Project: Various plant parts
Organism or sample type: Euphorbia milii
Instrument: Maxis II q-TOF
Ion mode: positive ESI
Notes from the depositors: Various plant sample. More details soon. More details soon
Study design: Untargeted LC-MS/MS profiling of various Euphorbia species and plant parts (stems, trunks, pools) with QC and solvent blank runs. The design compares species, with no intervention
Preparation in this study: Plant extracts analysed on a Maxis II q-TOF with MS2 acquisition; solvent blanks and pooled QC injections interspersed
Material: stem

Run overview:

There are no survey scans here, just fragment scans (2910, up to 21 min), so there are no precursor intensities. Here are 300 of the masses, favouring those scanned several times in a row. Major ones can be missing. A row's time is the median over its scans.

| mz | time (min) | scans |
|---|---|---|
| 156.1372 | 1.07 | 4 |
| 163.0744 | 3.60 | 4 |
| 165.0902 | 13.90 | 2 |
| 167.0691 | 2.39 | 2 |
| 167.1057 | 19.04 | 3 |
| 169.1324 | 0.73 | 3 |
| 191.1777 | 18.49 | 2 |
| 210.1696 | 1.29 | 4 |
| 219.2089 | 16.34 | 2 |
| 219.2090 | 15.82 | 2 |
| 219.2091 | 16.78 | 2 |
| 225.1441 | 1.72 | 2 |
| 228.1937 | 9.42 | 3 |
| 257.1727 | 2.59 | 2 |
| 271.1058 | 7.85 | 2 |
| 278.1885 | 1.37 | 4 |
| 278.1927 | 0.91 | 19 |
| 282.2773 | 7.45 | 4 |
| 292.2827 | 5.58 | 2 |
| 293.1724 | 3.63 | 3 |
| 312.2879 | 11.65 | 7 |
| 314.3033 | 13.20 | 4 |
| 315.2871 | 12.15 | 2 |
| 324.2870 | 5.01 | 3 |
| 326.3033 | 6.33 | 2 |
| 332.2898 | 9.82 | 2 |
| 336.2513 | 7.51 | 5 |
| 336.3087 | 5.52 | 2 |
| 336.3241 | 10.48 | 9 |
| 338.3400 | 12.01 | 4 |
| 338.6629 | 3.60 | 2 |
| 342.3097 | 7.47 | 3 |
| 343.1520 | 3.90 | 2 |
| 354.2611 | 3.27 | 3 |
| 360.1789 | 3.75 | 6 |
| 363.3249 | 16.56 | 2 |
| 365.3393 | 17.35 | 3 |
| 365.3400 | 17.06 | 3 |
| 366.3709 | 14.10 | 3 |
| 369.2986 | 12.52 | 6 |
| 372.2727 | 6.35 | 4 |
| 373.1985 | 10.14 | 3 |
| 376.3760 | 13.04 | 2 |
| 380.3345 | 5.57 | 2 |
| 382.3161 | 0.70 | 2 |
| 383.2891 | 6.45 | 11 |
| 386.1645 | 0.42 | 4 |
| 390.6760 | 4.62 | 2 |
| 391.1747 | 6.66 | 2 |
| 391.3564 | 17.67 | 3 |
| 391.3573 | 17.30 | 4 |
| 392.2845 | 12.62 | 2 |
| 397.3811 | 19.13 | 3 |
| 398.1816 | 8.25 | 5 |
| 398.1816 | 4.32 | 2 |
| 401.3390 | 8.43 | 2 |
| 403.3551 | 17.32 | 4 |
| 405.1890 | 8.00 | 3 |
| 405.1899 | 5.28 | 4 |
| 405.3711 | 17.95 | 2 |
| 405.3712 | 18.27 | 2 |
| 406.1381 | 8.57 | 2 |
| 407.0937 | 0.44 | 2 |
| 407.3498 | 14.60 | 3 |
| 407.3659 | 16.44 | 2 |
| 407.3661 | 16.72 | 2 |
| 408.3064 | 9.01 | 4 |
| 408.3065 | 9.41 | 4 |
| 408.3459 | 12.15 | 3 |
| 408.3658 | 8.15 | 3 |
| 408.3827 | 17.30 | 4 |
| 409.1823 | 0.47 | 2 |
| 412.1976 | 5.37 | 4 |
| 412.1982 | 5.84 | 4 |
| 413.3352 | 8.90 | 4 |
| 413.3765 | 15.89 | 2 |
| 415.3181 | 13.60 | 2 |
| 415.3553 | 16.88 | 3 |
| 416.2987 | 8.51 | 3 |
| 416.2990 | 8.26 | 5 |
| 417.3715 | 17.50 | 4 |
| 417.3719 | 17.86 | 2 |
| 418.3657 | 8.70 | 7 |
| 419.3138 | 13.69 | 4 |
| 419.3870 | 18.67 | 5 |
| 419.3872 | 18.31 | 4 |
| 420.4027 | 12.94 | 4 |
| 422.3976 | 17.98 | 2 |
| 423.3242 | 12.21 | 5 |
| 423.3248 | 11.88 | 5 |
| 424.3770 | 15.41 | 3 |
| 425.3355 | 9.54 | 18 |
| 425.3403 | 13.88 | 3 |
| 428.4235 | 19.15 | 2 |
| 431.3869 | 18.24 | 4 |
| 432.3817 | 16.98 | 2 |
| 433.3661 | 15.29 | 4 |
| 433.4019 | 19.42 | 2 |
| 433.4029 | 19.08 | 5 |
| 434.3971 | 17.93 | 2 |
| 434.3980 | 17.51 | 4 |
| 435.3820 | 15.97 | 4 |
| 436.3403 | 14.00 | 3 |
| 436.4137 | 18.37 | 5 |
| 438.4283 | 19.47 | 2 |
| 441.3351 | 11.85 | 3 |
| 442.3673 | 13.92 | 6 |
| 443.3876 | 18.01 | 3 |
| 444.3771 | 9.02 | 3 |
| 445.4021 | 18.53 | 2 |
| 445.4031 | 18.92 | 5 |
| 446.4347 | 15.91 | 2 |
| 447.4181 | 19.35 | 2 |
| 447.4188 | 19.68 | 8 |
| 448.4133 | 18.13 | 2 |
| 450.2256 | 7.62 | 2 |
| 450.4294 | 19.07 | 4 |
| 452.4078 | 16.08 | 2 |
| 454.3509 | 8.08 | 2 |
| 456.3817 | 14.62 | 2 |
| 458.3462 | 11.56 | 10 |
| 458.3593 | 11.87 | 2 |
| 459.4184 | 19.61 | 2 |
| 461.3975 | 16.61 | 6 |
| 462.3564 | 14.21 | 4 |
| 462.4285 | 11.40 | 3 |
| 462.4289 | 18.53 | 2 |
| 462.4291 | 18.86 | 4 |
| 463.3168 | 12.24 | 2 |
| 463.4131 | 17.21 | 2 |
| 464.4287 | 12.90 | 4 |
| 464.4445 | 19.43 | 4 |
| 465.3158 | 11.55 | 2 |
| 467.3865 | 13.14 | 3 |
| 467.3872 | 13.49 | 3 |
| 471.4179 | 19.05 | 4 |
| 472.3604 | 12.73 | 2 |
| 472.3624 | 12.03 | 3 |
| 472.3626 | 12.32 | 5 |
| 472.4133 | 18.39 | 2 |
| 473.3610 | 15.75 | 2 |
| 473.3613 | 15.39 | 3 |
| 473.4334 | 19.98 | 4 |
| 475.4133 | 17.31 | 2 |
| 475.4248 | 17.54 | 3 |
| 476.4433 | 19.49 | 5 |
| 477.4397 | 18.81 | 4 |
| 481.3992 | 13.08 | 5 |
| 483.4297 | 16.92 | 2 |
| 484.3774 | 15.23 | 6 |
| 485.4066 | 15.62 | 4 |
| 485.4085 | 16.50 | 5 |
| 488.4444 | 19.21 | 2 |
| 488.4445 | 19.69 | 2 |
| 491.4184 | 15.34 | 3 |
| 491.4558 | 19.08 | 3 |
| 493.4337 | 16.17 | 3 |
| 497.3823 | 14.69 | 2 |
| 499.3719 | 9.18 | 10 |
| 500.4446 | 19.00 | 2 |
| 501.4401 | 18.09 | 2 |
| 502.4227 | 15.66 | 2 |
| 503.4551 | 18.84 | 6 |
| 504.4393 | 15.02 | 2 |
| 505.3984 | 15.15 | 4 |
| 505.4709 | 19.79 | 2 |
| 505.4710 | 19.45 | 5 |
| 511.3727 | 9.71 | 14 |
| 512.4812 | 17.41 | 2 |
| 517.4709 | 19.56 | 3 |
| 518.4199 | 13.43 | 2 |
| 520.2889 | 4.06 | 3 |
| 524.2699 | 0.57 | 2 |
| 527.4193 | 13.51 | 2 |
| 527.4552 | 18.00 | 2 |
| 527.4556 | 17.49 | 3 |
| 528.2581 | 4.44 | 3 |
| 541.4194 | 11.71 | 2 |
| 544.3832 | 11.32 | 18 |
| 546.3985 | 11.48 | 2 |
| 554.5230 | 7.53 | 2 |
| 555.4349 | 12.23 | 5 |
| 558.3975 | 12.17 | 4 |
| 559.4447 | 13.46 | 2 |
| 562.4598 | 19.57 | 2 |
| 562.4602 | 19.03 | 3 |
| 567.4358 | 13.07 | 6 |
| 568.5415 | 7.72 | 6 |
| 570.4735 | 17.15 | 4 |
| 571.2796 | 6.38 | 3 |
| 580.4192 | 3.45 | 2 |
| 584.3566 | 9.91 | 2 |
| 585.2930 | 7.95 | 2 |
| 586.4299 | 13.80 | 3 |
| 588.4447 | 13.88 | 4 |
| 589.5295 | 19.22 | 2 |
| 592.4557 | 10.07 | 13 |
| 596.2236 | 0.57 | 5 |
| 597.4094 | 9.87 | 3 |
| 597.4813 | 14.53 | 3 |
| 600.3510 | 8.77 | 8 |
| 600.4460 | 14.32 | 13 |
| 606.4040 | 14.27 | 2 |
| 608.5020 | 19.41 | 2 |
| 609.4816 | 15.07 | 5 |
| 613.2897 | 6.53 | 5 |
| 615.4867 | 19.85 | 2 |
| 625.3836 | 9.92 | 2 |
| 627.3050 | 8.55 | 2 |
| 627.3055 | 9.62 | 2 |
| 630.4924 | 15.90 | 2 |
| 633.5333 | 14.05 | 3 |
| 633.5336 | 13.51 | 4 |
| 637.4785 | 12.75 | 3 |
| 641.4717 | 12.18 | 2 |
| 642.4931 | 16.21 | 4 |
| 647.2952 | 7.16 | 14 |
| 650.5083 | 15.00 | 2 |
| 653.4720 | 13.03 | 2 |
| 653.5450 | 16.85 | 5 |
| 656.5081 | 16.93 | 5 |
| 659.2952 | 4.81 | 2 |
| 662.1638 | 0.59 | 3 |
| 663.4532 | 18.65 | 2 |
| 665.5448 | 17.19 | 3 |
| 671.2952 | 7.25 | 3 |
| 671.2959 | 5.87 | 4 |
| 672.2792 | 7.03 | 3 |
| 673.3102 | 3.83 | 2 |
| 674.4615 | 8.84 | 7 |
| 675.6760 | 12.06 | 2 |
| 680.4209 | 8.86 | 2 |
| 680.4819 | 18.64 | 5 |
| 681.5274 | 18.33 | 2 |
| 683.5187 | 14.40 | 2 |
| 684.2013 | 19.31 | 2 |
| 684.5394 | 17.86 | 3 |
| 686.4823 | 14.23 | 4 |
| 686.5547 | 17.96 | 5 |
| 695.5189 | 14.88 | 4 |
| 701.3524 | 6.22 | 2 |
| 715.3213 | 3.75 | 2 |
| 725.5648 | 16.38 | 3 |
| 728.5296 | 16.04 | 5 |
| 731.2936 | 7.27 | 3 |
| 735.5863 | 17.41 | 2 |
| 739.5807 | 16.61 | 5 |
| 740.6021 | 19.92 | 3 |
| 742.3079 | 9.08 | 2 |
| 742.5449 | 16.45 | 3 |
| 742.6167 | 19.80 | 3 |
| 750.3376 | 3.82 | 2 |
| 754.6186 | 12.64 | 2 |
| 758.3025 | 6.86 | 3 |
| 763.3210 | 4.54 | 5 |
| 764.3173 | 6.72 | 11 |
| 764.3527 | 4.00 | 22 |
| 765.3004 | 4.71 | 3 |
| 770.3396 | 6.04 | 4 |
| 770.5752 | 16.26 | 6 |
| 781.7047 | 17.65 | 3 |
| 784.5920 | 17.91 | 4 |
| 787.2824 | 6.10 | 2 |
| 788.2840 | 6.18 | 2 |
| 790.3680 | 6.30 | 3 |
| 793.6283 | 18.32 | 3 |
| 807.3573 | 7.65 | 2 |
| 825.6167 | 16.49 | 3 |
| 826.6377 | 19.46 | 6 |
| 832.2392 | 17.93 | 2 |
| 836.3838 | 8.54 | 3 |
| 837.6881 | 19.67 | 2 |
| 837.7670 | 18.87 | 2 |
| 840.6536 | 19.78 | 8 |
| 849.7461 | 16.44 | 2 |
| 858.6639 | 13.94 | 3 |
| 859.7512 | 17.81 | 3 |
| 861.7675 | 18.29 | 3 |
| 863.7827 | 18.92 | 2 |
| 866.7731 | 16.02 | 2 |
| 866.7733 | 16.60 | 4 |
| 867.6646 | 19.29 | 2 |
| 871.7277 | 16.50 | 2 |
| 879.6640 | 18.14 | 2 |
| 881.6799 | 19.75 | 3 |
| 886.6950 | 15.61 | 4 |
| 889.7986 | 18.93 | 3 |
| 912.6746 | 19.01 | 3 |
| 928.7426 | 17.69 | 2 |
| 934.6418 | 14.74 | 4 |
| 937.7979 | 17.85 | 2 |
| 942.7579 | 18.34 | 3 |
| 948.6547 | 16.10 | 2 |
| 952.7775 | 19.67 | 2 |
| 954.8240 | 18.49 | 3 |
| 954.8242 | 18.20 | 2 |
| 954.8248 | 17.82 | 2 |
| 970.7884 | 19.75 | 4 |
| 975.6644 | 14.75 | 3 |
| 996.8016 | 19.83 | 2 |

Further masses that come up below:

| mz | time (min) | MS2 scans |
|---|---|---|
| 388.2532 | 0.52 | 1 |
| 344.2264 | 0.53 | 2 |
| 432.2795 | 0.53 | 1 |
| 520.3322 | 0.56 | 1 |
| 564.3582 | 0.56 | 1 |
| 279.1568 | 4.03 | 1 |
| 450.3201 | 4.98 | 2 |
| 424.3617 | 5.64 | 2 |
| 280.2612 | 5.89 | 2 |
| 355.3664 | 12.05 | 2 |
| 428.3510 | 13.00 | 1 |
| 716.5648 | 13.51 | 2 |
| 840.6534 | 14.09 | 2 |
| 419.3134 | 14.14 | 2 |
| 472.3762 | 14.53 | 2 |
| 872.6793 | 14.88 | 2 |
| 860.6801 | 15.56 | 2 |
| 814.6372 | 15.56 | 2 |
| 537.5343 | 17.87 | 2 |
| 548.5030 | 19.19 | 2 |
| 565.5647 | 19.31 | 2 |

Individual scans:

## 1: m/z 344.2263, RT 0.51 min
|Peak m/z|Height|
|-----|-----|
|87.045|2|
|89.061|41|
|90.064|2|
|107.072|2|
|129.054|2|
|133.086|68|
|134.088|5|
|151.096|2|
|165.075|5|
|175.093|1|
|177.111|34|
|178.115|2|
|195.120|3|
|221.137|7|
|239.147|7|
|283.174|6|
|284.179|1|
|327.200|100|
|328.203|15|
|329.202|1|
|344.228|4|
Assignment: Best structure, with high confidence: heptaethylene glycol, OCCOCCOCCOCCOCCOCCOCCO (C14H30O8, [M+NH4]+). Estimated probability 0.97.
Peak assignments:
344.228 C14H34NO8+ (precursor)
327.200 C14H31O8+ (NH3 lost)
283.174 C12H27O7+ (piece *OCCOCCOCCOCCOCCOCCO)
239.147 C10H23O6+ (piece *OCCOCCOCCOCCOCCO)
177.111 C8H17O4+ (piece *CCOCCOCCOCCO)
165.075 C6H13O5+
133.086 C6H13O3+ (piece *CCOCCOCCO)
89.061 C4H9O2+ (piece *CCOCCO)
Possible structures for C14H30O8 [M+NH4]+ (probability):
heptaethylene glycol, OCCOCCOCCOCCOCCOCCOCCO: 0.97
none of these: 0.03

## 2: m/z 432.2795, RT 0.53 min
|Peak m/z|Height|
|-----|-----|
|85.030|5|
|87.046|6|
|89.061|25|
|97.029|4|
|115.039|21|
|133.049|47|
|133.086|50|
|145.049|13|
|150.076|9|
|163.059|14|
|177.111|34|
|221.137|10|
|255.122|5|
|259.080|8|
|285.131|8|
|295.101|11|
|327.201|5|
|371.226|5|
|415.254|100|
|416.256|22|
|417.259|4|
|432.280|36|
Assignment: Likely Nonaethylene glycol, OCCOCCOCCOCCOCCOCCOCCOCCOCCO (C18H38O10, [M+NH4]+). Estimated probability 0.82. Class: Organooxygen compounds.
Peak assignments:
432.280 C18H42NO10+ (precursor)
415.254 C18H39O10+ (NH3 lost)
371.226 C16H35O9+ (piece *OCCOCCOCCOCCOCCOCCOCCOCCO)
327.201 C14H31O8+ (piece *OCCOCCOCCOCCOCCOCCOCCO)
221.137 C10H21O5+ (piece *CCOCCOCCOCCOCCO)
177.111 C8H17O4+ (piece *CCOCCOCCOCCO)
163.059 C6H11O5+
150.076 C5H12NO4+
145.049 C6H9O4+
133.086 C6H13O3+ (piece *CCOCCOCCO)
133.049 C5H9O4+
115.039 C5H7O3+
97.029 C5H5O2+
89.061 C4H9O2+ (piece *CCOCCO)
85.030 C4H5O2+
Possible structures for C18H38O10 [M+NH4]+ (probability):
Nonaethylene glycol, OCCOCCOCCOCCOCCOCCOCCOCCOCCO: 0.82
none of these: 0.18

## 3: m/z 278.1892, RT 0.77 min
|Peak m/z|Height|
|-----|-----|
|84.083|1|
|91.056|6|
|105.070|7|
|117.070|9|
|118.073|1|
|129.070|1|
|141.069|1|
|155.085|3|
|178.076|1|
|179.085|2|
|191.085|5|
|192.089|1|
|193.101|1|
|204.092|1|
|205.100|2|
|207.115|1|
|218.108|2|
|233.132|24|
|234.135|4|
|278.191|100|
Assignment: Amitriptyline, C20H23N, [M+H]+, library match (level 2). SMILES CN(C)CCC=C1c2ccccc2CCc2ccccc21.
Peak assignments:
278.191 C20H24N+ (precursor)
233.132 C18H17+ (C2H7N lost)
207.115 C16H15+ (piece *C=C1c2ccccc2CCc2ccccc21)
205.100 C16H13+ (piece *C=C1c2ccccc2CCc2ccccc21)
193.101 C15H13+ (C5H11N lost)
191.085 C15H11+ (C5H13N lost)
179.085 C14H11+ (C6H13N lost)
155.085 C12H11+ (C8H13N lost)
141.069 C11H9+ (C9H15N lost)
129.070 C10H9+ (C10H15N lost)
117.070 C9H9+ (C11H15N lost)
105.070 C8H9+ (C12H15N lost)
91.056 C7H7+ benzyl/tropylium

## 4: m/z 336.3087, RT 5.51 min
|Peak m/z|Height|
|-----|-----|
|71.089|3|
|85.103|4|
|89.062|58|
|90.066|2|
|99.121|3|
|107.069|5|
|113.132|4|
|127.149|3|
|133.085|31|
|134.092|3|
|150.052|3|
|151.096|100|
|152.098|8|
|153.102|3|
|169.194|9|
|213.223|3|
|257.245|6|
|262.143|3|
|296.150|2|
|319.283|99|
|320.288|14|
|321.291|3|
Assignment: Likely Triethylene Glycol Monododecyl Ether, CCCCCCCCCCCCOCCOCCOCCO or a close isomer (C18H38O4, [M+NH4]+). Estimated probability 0.79. Class: Organooxygen compounds.
Peak assignments:
319.283 C18H39O4+ (NH3 lost)
257.245 C16H33O2+
169.194 C12H25+
151.096 C6H15O4+ (C12H27N lost)
113.132 C8H17+
107.069 C4H11O3+

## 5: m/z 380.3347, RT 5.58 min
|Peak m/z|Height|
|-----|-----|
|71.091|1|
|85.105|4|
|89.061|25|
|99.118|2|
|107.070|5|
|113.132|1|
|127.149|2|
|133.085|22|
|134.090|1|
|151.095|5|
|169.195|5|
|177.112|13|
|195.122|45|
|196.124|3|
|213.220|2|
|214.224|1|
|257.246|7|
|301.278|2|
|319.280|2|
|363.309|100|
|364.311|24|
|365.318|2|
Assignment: Tentatively 3,6,9,12-Tetraoxatetracosan-1-ol, CCCCCCCCCCCCOCCOCCOCCOCCO or a related isomer (C20H42O5, [M+NH4]+). Estimated probability 0.59. Class: Organooxygen compounds.
Peak assignments:
363.309 C20H43O5+ (NH3 lost)
195.122 C8H19O5+ (C12H27N lost)
169.195 C12H25+
151.095 C6H15O4+
107.070 C4H11O3+

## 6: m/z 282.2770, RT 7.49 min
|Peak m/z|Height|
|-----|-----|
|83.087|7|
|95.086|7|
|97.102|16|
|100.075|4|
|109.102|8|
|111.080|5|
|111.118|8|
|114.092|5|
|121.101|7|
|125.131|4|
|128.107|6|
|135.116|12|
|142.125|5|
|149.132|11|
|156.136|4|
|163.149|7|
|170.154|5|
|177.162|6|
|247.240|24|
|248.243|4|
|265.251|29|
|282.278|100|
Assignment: [M+H]+ of FA 18:1 amide, C18H35NO; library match, given at the level the spectrum supports. Belongs to fatty acid amide.
Peak assignments:
282.278 C18H36NO+ (precursor)
265.251 C18H33O+ (NH3 lost)
247.240 C18H31+ (H2O + NH3 lost)
170.154 C10H20NO+ (C8H16 lost)
156.136 C9H18NO+ (C9H18 lost)
149.132 C11H17+
135.116 C10H15+
128.107 C7H14NO+ (C11H22 lost)
125.131 C9H17+ (C9H19NO lost)
121.101 C9H13+
114.092 C6H12NO+ (C12H24 lost)
111.118 C8H15+ (C10H21NO lost)
111.080 C7H11O+ (C11H25N lost)
109.102 C8H13+ (C10H23NO lost)
100.075 C5H10NO+ (C13H26 lost)
97.102 C7H13+ (C11H23NO lost)
95.086 C7H11+ (C11H25NO lost)
83.087 C6H11+ (C12H25NO lost)

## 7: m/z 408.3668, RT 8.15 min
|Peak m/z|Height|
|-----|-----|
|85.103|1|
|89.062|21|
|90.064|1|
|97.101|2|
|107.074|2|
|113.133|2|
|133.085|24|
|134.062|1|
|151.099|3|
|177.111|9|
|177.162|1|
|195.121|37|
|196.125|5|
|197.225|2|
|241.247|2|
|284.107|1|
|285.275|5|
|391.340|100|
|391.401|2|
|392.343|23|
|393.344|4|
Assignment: Tentatively 2-[2-[2-(2-tetradecoxyethoxy)ethoxy]ethoxy]ethanol, CCCCCCCCCCCCCCOCCOCCOCCOCCO or a related isomer (C22H46O5, [M+NH4]+). Estimated probability 0.62. Class: Organooxygen compounds.
Peak assignments:
391.340 C22H47O5+ (NH3 lost)
195.121 C8H19O5+

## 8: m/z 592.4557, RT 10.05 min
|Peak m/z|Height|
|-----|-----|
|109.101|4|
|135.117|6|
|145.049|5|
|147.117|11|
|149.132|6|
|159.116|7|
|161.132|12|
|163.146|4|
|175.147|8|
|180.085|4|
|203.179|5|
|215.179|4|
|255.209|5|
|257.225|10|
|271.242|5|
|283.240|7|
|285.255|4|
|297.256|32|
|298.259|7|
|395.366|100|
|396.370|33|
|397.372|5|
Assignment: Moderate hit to Stigmasterol glucoside, CCC(C=CC(C)C1CCC2C3CC=C4CC(OC5OC(CO)C(O)C(O)C5O)CCC4(C)C3CCC12C)C(C)C; C35H58O6 as [M+NH4]+. The formula is firmer than the structure. Class: Lipids and lipid-like molecules / Steroids and steroid derivatives.
Peak assignments:
395.366 C29H47+ (C6H15NO6 lost)
297.256 C22H33+
283.240 C21H31+
257.225 C19H29+
255.209 C19H27+
215.179 C16H23+
203.179 C15H23+
180.085 C6H14NO5+
175.147 C13H19+
163.146 C12H19+
161.132 C12H17+
159.116 C12H15+
149.132 C11H17+
147.117 C11H15+
135.117 C10H15+
109.101 C8H13+

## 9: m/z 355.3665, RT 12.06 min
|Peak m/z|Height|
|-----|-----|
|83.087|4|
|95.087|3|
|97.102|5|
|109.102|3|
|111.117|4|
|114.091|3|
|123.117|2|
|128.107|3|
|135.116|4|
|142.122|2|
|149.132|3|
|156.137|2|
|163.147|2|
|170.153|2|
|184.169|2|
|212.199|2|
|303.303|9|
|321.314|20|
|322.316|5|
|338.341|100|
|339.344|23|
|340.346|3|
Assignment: A weak lead: FA 22:1 amide, C22H43NO, [M+NH4]+. Another ion of the same compound would help confirm this. Estimated probability 0.51.
Peak assignments:
338.341 C22H44NO+ (NH3 lost)
135.116 C10H15+
97.102 C7H13+

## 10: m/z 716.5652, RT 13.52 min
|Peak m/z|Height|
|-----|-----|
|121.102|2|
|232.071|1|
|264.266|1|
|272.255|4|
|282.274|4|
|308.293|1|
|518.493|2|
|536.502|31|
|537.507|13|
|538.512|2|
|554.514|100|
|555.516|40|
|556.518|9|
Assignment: [M+H-H2O]+ of HexCer 34:0;O4, C40H79NO10. Estimated probability 0.97.
Peak assignments:
554.514 C34H68NO4+ (C6H10O5 lost)
536.502 C34H66NO3+ (C6H12O6 lost)

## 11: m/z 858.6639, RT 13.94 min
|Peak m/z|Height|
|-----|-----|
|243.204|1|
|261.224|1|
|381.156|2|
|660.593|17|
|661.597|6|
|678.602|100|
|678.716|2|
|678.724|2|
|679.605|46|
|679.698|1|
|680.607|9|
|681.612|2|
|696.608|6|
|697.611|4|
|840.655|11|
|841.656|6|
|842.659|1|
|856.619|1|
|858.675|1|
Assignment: Likely the lipid HexCer 42:2;O5 (C48H91NO11, [M+H]+). Estimated probability 0.88.
Peak assignments:
840.655 C48H90NO10+ (H2O lost)
697.611 C46H81O4+
696.608 C42H82NO6+ (C6H10O5 lost)
678.602 C42H80NO5+ (C6H12O6 lost)
660.593 C42H78NO4+ (C6H14O7 lost)

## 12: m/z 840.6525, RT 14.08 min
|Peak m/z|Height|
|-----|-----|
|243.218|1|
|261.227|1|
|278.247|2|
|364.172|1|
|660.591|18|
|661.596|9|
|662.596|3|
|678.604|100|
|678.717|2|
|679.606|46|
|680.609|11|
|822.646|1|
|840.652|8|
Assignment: Likely the lipid HexCer 42:3;O4 (C48H89NO10, [M+H]+). Estimated probability 0.81.
Peak assignments:
840.652 C48H90NO10+ (precursor)
678.604 C42H80NO5+ (C6H10O5 lost)
660.591 C42H78NO4+ (C6H12O6 lost)

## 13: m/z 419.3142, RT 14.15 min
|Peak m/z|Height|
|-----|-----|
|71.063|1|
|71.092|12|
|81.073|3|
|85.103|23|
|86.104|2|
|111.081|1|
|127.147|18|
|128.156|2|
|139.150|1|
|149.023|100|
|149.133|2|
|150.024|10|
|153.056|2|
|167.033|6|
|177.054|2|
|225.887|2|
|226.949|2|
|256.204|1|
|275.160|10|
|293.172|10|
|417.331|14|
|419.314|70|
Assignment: Likely Diisononyl phthalate, CC(C)CCCCCCOC(=O)c1ccccc1C(=O)OCCCCCCC(C)C or a close isomer (C26H42O4, [M+H]+). Estimated probability 0.85. Class: Benzene and substituted derivatives.
Peak assignments:
419.314 C26H43O4+ (precursor)
293.172 C17H25O4+ (C9H18 lost)
167.033 C8H7O4+
149.023 C8H5O3+
127.147 C9H19+
85.103 C6H13+
Possible structures for C26H42O4 [M+H]+ (probability):
Diisononyl phthalate, CC(C)CCCCCCOC(=O)c1ccccc1C(=O)OCCCCCCC(C)C: 0.37
Bis(3,5,5-trimethylhexyl) phthalate, CC(CCOC(=O)c1ccccc1C(=O)OCCC(C)CC(C)(C)C)CC(C)(C)C: 0.08
none of these: 0.55

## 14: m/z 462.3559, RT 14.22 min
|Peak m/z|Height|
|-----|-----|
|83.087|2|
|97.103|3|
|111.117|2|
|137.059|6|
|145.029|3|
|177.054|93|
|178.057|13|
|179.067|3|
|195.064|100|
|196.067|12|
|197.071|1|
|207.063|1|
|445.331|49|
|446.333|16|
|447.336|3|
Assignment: Tentatively CCCCCCCCC=CCCCCCCCCOC(=O)C=Cc1ccc(O)c(OC)c1 or a related isomer (C28H44O4, [M+NH4]+). Estimated probability 0.52. Class: Cinnamic acids and derivatives.
Peak assignments:
445.331 C28H45O4+ (NH3 lost)
195.064 C10H11O4+
177.054 C10H9O3+
137.059 C8H9O2+
Possible structures for C28H44O4 [M+NH4]+ (probability):
CCCCCCCCC=CCCCCCCCCOC(=O)C=Cc1ccc(O)c(OC)c1: 0.40
CCCCCCCCC=CCCCCCCCCOC(=O)C=Cc1ccc(OC)c(O)c1: 0.05
none of these: 0.55

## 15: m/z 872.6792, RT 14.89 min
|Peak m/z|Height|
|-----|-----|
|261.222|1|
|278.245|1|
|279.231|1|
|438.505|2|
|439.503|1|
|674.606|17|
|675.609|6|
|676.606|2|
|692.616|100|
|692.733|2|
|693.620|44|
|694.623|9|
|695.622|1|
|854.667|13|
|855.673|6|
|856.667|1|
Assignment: [M+H]+ of HexCer 43:2;O5, C49H93NO11. Estimated probability 0.91.
Peak assignments:
854.667 C49H92NO10+ (H2O lost)
692.616 C43H82NO5+ (C6H12O6 lost)
674.606 C43H80NO4+ (C6H14O7 lost)

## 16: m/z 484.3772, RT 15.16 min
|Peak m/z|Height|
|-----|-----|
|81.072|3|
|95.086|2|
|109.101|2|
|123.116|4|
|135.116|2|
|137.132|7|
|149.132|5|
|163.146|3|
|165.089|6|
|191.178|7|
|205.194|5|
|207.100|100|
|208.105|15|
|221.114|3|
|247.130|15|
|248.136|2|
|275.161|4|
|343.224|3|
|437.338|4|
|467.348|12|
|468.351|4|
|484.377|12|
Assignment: Tentatively CC(=O)Oc1c(C)c(C)c2c(c1C)CCC(C)(CCC=C(C)CCC=C(C)CCC=C(C)C)O2 or a related isomer (C31H46O3, [M+NH4]+). Estimated probability 0.52. Class: Prenol lipids.
Peak assignments:
467.348 C31H47O3+ (NH3 lost)
437.338 C30H45O2+ (CH5NO lost)
275.161 C17H23O3+
247.130 C15H19O3+
207.100 C12H15O3+
205.194 C15H25+
191.178 C14H23+
165.089 C10H13O2+
149.132 C11H17+
137.132 C10H17+
123.116 C9H15+
Possible structures for C31H46O3 [M+NH4]+ (probability):
CC(=O)Oc1c(C)c(C)c2c(c1C)CCC(C)(CCC=C(C)CCC=C(C)CCC=C(C)C)O2: 0.37
CC(=O)Oc1c(C)c(C)c(O)c(CC=C(C)CCC=C(C)CCC=C(C)CCC=C(C)C)c1C: 0.05
CC(C)=CCCC(C)=CCCC(C)=CCCC1(C)CCc2cc(OC(=O)C(C)C)cc(C)c2O1: 0.03
none of these: 0.55

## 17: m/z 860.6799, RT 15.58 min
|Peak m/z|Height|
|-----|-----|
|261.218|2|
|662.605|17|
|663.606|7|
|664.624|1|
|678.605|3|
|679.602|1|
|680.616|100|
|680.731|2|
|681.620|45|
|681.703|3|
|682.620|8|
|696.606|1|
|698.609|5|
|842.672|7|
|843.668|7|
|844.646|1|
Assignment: A weak lead: HexCer 42:1;O5, C48H93NO11, [M+H]+. Estimated probability 0.65.
Peak assignments:
842.672 C48H92NO10+ (H2O lost)
698.609 C45H80NO4+
682.620 C45H80NO3+
680.616 C42H82NO5+ (C6H12O6 lost)
662.605 C42H80NO4+ (C6H14O7 lost)

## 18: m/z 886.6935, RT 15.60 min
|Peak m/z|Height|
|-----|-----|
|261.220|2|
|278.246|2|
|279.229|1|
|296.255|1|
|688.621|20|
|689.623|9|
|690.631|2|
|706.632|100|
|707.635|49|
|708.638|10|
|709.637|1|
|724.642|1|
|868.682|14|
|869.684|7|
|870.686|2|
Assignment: Likely the lipid HexCer 44:2;O5 (C50H95NO11, [M+H]+). Estimated probability 0.80.
Peak assignments:
868.682 C50H94NO10+ (H2O lost)
706.632 C44H84NO5+ (C6H12O6 lost)
688.621 C44H82NO4+ (C6H14O7 lost)

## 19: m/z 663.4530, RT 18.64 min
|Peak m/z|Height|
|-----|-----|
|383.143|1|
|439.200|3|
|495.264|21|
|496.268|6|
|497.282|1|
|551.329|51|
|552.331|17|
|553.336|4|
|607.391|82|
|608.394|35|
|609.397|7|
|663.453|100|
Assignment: C42H63O4P, seen as [M+H]+. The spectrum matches Tris(2,4-di-tert-butylphenyl)phosphate, c1cc(C(C)(C)C)cc(C(C)(C)C)c1OP(=O)(Oc1ccc(C(C)(C)C)cc1C(C)(C)C)Oc1ccc(C(C)(C)C)cc1C(C)(C)C (MSI level 2).
Peak assignments:
663.453 C42H64O4P+ (precursor)
607.391 C38H56O4P+ (C4H8 lost)
551.329 C34H48O4P+ (C8H16 lost)
495.264 C30H40O4P+ (C12H24 lost)
439.200 C26H32O4P+
383.143 C22H24O4P+

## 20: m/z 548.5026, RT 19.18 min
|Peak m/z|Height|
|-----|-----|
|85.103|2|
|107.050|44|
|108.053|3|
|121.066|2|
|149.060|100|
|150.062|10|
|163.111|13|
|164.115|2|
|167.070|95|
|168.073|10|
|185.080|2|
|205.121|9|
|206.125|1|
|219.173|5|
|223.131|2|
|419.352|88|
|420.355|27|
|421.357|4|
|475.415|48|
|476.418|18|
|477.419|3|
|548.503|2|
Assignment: Likely Irganox 1076, CCCCCCCCCCCCCCCCCCOC(=O)CCc1cc(C(C)(C)C)c(O)c(C(C)(C)C)c1 or a close isomer (C35H62O3, [M+NH4]+). Estimated probability 0.72. Class: Fatty Acyls.
Peak assignments:
548.503 C35H66NO3+ (precursor)
475.415 C31H55O3+ (C4H11N lost)
419.352 C27H47O3+ (C8H19N lost)
219.173 C15H23O+
205.121 C13H17O2+
167.070 C9H11O3+
163.111 C11H15O+
149.060 C9H9O2+
107.050 C7H7O+

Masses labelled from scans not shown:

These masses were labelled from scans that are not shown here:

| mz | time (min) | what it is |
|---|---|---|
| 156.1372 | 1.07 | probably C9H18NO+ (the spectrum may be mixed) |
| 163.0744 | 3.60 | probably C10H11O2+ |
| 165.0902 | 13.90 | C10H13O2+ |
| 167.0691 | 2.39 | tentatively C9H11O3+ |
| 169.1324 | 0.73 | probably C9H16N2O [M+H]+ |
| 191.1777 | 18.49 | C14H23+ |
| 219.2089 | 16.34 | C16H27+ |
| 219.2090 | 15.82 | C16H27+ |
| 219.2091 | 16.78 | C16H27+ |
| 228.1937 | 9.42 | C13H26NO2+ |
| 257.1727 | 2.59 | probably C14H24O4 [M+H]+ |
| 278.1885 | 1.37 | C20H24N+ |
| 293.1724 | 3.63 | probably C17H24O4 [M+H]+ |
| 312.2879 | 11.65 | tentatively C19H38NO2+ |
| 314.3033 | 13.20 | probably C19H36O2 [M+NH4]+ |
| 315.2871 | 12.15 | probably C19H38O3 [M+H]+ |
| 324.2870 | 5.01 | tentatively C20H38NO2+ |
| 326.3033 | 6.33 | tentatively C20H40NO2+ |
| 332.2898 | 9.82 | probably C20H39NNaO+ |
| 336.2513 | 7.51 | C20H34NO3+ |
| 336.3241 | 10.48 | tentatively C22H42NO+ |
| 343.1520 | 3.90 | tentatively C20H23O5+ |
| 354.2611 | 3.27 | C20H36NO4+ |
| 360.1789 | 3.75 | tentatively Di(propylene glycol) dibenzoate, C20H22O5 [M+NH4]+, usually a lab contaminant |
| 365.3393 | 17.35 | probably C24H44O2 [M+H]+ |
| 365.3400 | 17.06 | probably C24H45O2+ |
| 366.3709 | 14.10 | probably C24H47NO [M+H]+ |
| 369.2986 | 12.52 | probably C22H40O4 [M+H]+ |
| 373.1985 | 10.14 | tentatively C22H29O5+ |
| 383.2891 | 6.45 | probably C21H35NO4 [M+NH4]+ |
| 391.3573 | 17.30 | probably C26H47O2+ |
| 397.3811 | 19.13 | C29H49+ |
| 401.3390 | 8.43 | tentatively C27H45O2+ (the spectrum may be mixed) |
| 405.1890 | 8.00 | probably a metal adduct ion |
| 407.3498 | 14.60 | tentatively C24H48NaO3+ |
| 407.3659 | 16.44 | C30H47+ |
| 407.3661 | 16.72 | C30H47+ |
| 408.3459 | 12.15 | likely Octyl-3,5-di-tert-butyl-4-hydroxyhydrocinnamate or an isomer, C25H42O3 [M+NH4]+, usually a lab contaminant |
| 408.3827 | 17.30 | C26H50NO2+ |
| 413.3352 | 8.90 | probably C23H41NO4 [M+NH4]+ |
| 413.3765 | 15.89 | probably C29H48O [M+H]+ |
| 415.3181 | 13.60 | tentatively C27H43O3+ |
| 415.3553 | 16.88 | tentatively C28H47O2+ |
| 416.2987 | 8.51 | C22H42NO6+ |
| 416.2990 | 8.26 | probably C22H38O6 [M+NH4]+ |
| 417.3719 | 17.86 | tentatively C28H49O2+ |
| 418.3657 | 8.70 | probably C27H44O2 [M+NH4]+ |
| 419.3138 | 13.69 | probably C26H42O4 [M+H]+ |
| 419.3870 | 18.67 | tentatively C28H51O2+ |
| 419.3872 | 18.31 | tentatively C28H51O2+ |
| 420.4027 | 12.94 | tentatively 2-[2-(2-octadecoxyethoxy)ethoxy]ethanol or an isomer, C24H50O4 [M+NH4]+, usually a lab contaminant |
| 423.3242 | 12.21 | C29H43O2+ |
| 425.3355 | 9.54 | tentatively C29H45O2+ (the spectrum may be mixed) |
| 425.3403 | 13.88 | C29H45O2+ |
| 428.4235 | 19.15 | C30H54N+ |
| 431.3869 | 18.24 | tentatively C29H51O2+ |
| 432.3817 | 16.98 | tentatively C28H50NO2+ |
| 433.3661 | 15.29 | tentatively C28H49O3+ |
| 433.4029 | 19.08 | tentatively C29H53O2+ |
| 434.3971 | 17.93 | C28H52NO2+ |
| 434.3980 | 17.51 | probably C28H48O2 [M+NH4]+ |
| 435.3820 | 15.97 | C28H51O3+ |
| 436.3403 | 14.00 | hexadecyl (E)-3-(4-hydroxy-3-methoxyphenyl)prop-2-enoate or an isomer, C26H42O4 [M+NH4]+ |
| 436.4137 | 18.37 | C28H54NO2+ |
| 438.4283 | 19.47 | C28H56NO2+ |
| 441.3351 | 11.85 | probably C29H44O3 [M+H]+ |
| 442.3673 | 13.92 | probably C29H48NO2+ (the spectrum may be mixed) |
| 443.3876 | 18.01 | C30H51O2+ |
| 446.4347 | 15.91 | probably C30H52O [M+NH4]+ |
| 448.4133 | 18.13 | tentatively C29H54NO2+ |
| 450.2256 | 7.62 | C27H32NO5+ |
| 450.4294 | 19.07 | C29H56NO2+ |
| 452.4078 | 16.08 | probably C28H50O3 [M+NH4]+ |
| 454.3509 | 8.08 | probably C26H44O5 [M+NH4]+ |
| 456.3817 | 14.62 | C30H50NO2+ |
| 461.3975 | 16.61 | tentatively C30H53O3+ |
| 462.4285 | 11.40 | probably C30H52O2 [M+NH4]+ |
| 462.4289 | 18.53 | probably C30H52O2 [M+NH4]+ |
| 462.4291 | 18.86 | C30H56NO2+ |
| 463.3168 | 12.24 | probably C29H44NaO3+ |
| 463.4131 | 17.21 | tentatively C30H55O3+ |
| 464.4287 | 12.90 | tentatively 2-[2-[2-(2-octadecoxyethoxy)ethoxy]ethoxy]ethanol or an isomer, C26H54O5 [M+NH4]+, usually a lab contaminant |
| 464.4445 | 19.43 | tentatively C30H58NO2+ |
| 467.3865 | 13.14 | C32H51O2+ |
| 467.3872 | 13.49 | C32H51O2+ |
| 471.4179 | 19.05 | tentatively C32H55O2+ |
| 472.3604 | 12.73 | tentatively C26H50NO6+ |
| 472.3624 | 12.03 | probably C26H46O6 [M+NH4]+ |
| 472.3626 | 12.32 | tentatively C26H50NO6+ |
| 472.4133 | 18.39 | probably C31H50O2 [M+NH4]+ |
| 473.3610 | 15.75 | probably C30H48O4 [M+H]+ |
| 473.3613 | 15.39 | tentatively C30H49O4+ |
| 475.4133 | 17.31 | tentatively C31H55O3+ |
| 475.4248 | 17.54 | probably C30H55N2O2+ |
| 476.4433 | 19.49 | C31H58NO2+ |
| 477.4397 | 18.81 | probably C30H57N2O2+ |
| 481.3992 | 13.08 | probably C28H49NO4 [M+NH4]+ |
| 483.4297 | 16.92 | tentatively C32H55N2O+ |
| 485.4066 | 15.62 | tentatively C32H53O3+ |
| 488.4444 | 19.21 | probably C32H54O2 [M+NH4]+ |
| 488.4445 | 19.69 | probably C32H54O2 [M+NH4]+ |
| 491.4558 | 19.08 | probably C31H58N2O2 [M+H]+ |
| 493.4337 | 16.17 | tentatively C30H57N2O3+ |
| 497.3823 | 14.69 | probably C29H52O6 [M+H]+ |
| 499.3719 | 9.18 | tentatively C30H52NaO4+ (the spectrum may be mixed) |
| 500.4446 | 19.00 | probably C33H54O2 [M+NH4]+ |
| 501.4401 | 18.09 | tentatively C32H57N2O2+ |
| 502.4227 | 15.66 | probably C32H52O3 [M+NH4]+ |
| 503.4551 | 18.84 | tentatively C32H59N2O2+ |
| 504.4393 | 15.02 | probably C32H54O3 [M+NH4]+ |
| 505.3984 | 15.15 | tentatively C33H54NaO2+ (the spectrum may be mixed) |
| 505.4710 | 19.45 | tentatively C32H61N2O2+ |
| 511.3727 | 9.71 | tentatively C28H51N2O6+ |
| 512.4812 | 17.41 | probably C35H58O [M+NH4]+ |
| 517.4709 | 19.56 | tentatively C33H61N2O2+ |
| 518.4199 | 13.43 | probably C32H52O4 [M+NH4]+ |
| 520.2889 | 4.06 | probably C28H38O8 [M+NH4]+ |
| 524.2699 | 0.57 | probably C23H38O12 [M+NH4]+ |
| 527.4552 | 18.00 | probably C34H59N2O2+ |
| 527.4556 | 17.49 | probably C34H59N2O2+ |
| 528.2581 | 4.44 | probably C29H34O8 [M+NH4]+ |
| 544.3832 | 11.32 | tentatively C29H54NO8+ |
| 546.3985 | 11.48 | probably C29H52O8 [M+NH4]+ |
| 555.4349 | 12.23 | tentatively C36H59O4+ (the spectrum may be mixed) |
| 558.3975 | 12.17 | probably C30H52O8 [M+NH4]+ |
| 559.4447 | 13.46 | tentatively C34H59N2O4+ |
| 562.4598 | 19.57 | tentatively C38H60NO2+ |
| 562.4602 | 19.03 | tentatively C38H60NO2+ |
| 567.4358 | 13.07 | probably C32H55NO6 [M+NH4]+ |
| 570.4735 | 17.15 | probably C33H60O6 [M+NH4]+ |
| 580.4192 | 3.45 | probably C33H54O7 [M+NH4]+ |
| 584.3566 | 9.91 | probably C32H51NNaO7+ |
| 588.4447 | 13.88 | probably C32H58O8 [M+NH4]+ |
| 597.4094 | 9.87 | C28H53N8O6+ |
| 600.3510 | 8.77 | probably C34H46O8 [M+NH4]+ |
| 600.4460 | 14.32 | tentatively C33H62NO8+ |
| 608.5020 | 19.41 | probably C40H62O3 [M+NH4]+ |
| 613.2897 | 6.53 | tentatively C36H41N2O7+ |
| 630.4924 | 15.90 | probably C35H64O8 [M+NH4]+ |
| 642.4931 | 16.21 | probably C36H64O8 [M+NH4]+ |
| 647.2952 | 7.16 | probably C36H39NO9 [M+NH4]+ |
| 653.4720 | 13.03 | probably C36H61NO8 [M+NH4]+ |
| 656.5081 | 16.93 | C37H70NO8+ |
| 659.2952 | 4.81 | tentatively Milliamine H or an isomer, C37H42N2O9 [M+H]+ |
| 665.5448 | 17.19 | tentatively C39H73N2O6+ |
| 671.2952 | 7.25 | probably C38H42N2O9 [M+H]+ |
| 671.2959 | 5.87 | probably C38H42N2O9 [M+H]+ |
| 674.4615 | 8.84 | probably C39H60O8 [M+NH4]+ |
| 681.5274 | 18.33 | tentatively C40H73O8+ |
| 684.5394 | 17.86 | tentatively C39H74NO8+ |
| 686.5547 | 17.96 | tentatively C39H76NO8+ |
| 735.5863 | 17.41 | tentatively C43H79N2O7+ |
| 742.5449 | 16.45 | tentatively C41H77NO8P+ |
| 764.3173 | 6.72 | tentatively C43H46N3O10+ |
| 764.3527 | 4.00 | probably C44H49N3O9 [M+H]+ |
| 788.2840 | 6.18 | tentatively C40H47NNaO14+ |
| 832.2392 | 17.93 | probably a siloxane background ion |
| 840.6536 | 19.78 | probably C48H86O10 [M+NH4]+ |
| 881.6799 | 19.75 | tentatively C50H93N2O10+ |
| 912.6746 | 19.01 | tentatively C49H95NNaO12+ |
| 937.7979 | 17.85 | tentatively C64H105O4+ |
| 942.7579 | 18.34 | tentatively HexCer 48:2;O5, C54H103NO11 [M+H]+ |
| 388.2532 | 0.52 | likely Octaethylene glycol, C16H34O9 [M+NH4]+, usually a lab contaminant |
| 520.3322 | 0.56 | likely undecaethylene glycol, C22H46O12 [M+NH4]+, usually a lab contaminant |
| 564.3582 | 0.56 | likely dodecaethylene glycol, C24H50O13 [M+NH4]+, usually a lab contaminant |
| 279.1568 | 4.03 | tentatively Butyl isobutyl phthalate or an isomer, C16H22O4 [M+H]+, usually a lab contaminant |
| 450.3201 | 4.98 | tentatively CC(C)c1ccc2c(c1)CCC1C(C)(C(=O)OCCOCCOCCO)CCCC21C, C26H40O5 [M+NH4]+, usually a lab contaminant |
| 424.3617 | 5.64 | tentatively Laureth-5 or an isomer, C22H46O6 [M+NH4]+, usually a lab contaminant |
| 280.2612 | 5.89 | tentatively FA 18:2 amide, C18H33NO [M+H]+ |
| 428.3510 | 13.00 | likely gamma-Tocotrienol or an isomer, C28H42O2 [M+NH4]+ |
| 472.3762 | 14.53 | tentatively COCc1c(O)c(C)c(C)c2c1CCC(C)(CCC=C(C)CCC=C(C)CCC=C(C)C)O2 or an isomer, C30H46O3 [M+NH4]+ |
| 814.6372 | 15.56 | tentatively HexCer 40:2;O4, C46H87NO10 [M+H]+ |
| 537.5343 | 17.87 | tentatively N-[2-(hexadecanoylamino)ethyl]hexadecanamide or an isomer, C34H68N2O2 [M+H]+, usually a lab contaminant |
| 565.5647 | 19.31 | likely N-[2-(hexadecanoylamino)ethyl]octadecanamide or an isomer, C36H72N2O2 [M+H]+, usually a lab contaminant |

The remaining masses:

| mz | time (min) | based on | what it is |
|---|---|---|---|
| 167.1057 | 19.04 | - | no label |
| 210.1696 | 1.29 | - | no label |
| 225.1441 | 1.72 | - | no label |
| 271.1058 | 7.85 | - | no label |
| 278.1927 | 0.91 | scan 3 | putatively Amitriptyline, C20H23N [M+H]+ |
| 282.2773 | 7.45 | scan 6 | putatively FA 18:1 amide, C18H35NO [M+H]+, usually a lab contaminant |
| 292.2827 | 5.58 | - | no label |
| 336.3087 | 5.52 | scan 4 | likely Triethylene Glycol Monododecyl Ether or an isomer, C18H38O4 [M+NH4]+, usually a lab contaminant |
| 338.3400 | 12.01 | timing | probably [M+H]+ of the molecule that gives 355.3664 (tentatively FA 22:1 amide), usually a lab contaminant |
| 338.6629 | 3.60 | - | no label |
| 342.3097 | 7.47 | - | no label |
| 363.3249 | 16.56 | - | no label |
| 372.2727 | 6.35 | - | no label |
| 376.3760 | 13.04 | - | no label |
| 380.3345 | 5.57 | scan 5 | tentatively 3,6,9,12-Tetraoxatetracosan-1-ol or an isomer, C20H42O5 [M+NH4]+, usually a lab contaminant |
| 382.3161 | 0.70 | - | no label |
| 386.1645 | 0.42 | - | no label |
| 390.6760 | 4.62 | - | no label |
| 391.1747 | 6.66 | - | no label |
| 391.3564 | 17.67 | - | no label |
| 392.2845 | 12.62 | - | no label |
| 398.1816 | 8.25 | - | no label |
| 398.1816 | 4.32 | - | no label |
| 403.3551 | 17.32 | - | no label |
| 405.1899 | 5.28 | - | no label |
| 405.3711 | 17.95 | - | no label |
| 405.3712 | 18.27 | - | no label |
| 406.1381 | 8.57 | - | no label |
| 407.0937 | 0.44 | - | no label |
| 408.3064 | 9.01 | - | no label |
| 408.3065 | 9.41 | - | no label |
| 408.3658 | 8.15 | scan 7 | tentatively 2-[2-[2-(2-tetradecoxyethoxy)ethoxy]ethoxy]ethanol or an isomer, C22H46O5 [M+NH4]+, usually a lab contaminant |
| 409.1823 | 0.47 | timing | probably [M+K]+ of the molecule that gives 388.2532 (likely Octaethylene glycol), usually a lab contaminant |
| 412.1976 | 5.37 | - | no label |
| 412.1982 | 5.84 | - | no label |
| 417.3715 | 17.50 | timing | probably [M+H]+ of the molecule that gives 434.3980 (C28H48O2) |
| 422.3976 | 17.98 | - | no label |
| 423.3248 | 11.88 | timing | probably [M+H-H2O]+ of the molecule that gives 441.3351 (C29H44O3) |
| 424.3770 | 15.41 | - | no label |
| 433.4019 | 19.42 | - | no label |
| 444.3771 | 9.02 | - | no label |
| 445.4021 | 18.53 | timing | probably [M+H]+ of the molecule that gives 462.4289 (C30H52O2) |
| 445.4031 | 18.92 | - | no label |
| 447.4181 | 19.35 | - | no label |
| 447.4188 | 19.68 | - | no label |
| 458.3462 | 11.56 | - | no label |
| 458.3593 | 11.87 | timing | probably [M+NH4]+ of the molecule that gives 441.3351 (C29H44O3) |
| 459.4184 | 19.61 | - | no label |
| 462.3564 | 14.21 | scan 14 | tentatively CCCCCCCCC=CCCCCCCCCOC(=O)C=Cc1ccc(O)c(OC)c1 or an isomer, C28H44O4 [M+NH4]+ |
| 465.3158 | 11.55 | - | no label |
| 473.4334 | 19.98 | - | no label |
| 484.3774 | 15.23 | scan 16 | tentatively CC(=O)Oc1c(C)c(C)c2c(c1C)CCC(C)(CCC=C(C)CCC=C(C)CCC=C(C)C)O2 or an isomer, C31H46O3 [M+NH4]+ |
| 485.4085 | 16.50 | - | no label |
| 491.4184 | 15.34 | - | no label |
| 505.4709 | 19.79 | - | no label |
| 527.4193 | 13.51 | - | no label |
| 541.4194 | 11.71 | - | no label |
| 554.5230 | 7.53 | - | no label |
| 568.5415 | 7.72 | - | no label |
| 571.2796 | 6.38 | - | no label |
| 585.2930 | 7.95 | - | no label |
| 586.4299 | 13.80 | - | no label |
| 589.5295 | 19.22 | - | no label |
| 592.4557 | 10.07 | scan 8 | tentatively Stigmasterol glucoside or an isomer, C35H58O6 [M+NH4]+ |
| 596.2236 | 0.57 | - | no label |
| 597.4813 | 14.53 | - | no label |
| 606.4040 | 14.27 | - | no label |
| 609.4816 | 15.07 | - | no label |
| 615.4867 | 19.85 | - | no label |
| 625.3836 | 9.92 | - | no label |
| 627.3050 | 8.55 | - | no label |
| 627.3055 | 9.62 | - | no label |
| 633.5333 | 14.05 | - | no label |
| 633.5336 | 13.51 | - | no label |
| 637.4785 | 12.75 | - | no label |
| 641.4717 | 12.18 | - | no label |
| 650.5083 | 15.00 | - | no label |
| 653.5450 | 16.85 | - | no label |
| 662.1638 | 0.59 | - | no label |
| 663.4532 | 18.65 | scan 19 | putatively Tris(2,4-di-tert-butylphenyl)phosphate, C42H63O4P [M+H]+, usually a lab contaminant |
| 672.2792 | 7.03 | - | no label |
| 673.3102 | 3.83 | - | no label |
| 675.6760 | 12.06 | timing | probably [2M+H]+ of the molecule that gives 355.3664 (tentatively FA 22:1 amide), usually a lab contaminant |
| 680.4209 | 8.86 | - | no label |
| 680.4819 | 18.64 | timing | probably [M+NH4]+ of the molecule that gives 663.4532 (putatively Tris(2,4-di-tert-butylphenyl)phosphate), usually a lab contaminant |
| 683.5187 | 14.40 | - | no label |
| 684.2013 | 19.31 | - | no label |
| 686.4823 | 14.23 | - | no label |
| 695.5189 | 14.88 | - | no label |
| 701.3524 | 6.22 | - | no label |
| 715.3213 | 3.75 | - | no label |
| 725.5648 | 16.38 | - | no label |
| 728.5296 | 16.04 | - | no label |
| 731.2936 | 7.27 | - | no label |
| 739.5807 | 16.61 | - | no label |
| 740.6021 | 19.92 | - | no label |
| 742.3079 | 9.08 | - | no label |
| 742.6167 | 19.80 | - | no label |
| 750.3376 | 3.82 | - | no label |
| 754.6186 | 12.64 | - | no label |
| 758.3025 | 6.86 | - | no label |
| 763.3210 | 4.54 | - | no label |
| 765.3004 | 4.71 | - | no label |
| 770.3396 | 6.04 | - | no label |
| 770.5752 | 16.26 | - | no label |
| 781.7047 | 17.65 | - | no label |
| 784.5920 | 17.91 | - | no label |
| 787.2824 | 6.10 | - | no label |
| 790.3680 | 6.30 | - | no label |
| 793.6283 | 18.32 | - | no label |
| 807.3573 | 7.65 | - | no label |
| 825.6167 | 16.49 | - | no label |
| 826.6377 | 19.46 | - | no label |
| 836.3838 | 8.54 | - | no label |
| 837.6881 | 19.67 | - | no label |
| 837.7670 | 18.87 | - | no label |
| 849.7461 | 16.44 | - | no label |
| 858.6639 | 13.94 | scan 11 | likely HexCer 42:2;O5, C48H91NO11 [M+H]+ |
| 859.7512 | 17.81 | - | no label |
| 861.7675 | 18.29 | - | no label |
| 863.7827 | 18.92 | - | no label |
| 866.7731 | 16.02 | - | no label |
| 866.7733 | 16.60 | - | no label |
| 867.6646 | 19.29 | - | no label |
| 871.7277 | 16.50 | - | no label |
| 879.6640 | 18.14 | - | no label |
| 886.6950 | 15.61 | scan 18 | likely HexCer 44:2;O5, C50H95NO11 [M+H]+ |
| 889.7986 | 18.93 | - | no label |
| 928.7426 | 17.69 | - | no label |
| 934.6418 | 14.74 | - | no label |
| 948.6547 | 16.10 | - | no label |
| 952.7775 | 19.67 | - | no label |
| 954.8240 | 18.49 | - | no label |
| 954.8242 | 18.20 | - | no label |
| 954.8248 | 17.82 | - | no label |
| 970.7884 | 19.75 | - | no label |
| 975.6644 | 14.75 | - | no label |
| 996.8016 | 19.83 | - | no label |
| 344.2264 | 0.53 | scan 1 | heptaethylene glycol, C14H30O8 [M+NH4]+, usually a lab contaminant |
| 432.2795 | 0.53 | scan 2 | likely Nonaethylene glycol, C18H38O10 [M+NH4]+, usually a lab contaminant |
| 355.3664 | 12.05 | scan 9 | tentatively FA 22:1 amide, C22H43NO [M+NH4]+, usually a lab contaminant |
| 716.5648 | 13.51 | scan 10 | HexCer 34:0;O4, C40H79NO10 [M+H-H2O]+ |
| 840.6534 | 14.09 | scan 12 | likely HexCer 42:3;O4, C48H89NO10 [M+H]+ |
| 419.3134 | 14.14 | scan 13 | likely Diisononyl phthalate or an isomer, C26H42O4 [M+H]+, usually a lab contaminant |
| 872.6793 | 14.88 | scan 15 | HexCer 43:2;O5, C49H93NO11 [M+H]+ |
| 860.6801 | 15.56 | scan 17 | tentatively HexCer 42:1;O5, C48H93NO11 [M+H]+ |
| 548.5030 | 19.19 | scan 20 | likely Irganox 1076 or an isomer, C35H62O3 [M+NH4]+, usually a lab contaminant |

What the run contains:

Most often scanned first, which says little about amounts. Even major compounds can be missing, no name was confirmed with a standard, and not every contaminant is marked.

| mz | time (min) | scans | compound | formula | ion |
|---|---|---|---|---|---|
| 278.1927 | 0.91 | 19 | putatively Amitriptyline | C20H23N | [M+H]+ |
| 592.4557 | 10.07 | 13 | tentatively Stigmasterol glucoside or an isomer | C35H58O6 | [M+NH4]+ |
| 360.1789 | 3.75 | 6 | tentatively Di(propylene glycol) dibenzoate, usually a lab contaminant | C20H22O5 | [M+NH4]+ |
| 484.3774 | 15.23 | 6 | tentatively CC(=O)Oc1c(C)c(C)c2c(c1C)CCC(C)(CCC=C(C)CCC=C(C)CCC=C(C)C)O2 or an isomer | C31H46O3 | [M+NH4]+ |
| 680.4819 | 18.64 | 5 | putatively Tris(2,4-di-tert-butylphenyl)phosphate, usually a lab contaminant | C42H63O4P | probably [M+NH4]+ |
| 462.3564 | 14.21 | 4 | tentatively CCCCCCCCC=CCCCCCCCCOC(=O)C=Cc1ccc(O)c(OC)c1 or an isomer | C28H44O4 | [M+NH4]+ |
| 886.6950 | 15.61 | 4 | likely HexCer 44:2;O5 | C50H95NO11 | [M+H]+ |
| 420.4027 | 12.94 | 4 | tentatively 2-[2-(2-octadecoxyethoxy)ethoxy]ethanol or an isomer, usually a lab contaminant | C24H50O4 | [M+NH4]+ |
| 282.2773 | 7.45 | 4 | putatively FA 18:1 amide, usually a lab contaminant | C18H35NO | [M+H]+ |
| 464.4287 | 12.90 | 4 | tentatively 2-[2-[2-(2-octadecoxyethoxy)ethoxy]ethoxy]ethanol or an isomer, usually a lab contaminant | C26H54O5 | [M+NH4]+ |
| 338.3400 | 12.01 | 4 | tentatively FA 22:1 amide, usually a lab contaminant | C22H43NO | probably [M+H]+ |
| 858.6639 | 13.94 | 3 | likely HexCer 42:2;O5 | C48H91NO11 | [M+H]+ |
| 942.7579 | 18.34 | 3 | tentatively HexCer 48:2;O5 | C54H103NO11 | [M+H]+ |
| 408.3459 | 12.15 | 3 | likely Octyl-3,5-di-tert-butyl-4-hydroxyhydrocinnamate or an isomer, usually a lab contaminant | C25H42O3 | [M+NH4]+ |
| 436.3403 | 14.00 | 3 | hexadecyl (E)-3-(4-hydroxy-3-methoxyphenyl)prop-2-enoate or an isomer | C26H42O4 | [M+NH4]+ |
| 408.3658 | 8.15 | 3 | tentatively 2-[2-[2-(2-tetradecoxyethoxy)ethoxy]ethoxy]ethanol or an isomer, usually a lab contaminant | C22H46O5 | [M+NH4]+ |
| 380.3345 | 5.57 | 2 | tentatively 3,6,9,12-Tetraoxatetracosan-1-ol or an isomer, usually a lab contaminant | C20H42O5 | [M+NH4]+ |
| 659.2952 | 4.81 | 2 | tentatively Milliamine H or an isomer | C37H42N2O9 | [M+H]+ |
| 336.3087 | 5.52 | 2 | likely Triethylene Glycol Monododecyl Ether or an isomer, usually a lab contaminant | C18H38O4 | [M+NH4]+ |
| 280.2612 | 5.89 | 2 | tentatively FA 18:2 amide | C18H33NO | [M+H]+ |
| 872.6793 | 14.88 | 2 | HexCer 43:2;O5 | C49H93NO11 | [M+H]+ |
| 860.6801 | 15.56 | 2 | tentatively HexCer 42:1;O5 | C48H93NO11 | [M+H]+ |
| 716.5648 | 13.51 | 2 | HexCer 34:0;O4 | C40H79NO10 | [M+H-H2O]+ |
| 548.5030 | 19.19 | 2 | likely Irganox 1076 or an isomer, usually a lab contaminant | C35H62O3 | [M+NH4]+ |
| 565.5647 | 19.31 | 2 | likely N-[2-(hexadecanoylamino)ethyl]octadecanamide or an isomer, usually a lab contaminant | C36H72N2O2 | [M+H]+ |
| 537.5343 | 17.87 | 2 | tentatively N-[2-(hexadecanoylamino)ethyl]hexadecanamide or an isomer, usually a lab contaminant | C34H68N2O2 | [M+H]+ |
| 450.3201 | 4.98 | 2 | tentatively CC(C)c1ccc2c(c1)CCC1C(C)(C(=O)OCCOCCOCCO)CCCC21C, usually a lab contaminant | C26H40O5 | [M+NH4]+ |
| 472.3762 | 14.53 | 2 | tentatively COCc1c(O)c(C)c(C)c2c1CCC(C)(CCC=C(C)CCC=C(C)CCC=C(C)C)O2 or an isomer | C30H46O3 | [M+NH4]+ |
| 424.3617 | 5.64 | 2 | tentatively Laureth-5 or an isomer, usually a lab contaminant | C22H46O6 | [M+NH4]+ |
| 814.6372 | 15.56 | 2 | tentatively HexCer 40:2;O4 | C46H87NO10 | [M+H]+ |
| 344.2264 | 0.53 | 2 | heptaethylene glycol, usually a lab contaminant | C14H30O8 | [M+NH4]+ |
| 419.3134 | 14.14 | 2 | likely Diisononyl phthalate or an isomer, usually a lab contaminant | C26H42O4 | [M+H]+ |
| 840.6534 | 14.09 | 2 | likely HexCer 42:3;O4 | C48H89NO10 | [M+H]+ |
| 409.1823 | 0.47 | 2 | likely Octaethylene glycol, usually a lab contaminant | C16H34O9 | probably [M+K]+ |
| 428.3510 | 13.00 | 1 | likely gamma-Tocotrienol or an isomer | C28H42O2 | [M+NH4]+ |
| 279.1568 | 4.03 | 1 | tentatively Butyl isobutyl phthalate or an isomer, usually a lab contaminant | C16H22O4 | [M+H]+ |
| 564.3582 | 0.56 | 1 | likely dodecaethylene glycol, usually a lab contaminant | C24H50O13 | [M+NH4]+ |
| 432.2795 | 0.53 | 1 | likely Nonaethylene glycol, usually a lab contaminant | C18H38O10 | [M+NH4]+ |
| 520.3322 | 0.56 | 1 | likely undecaethylene glycol, usually a lab contaminant | C22H46O12 | [M+NH4]+ |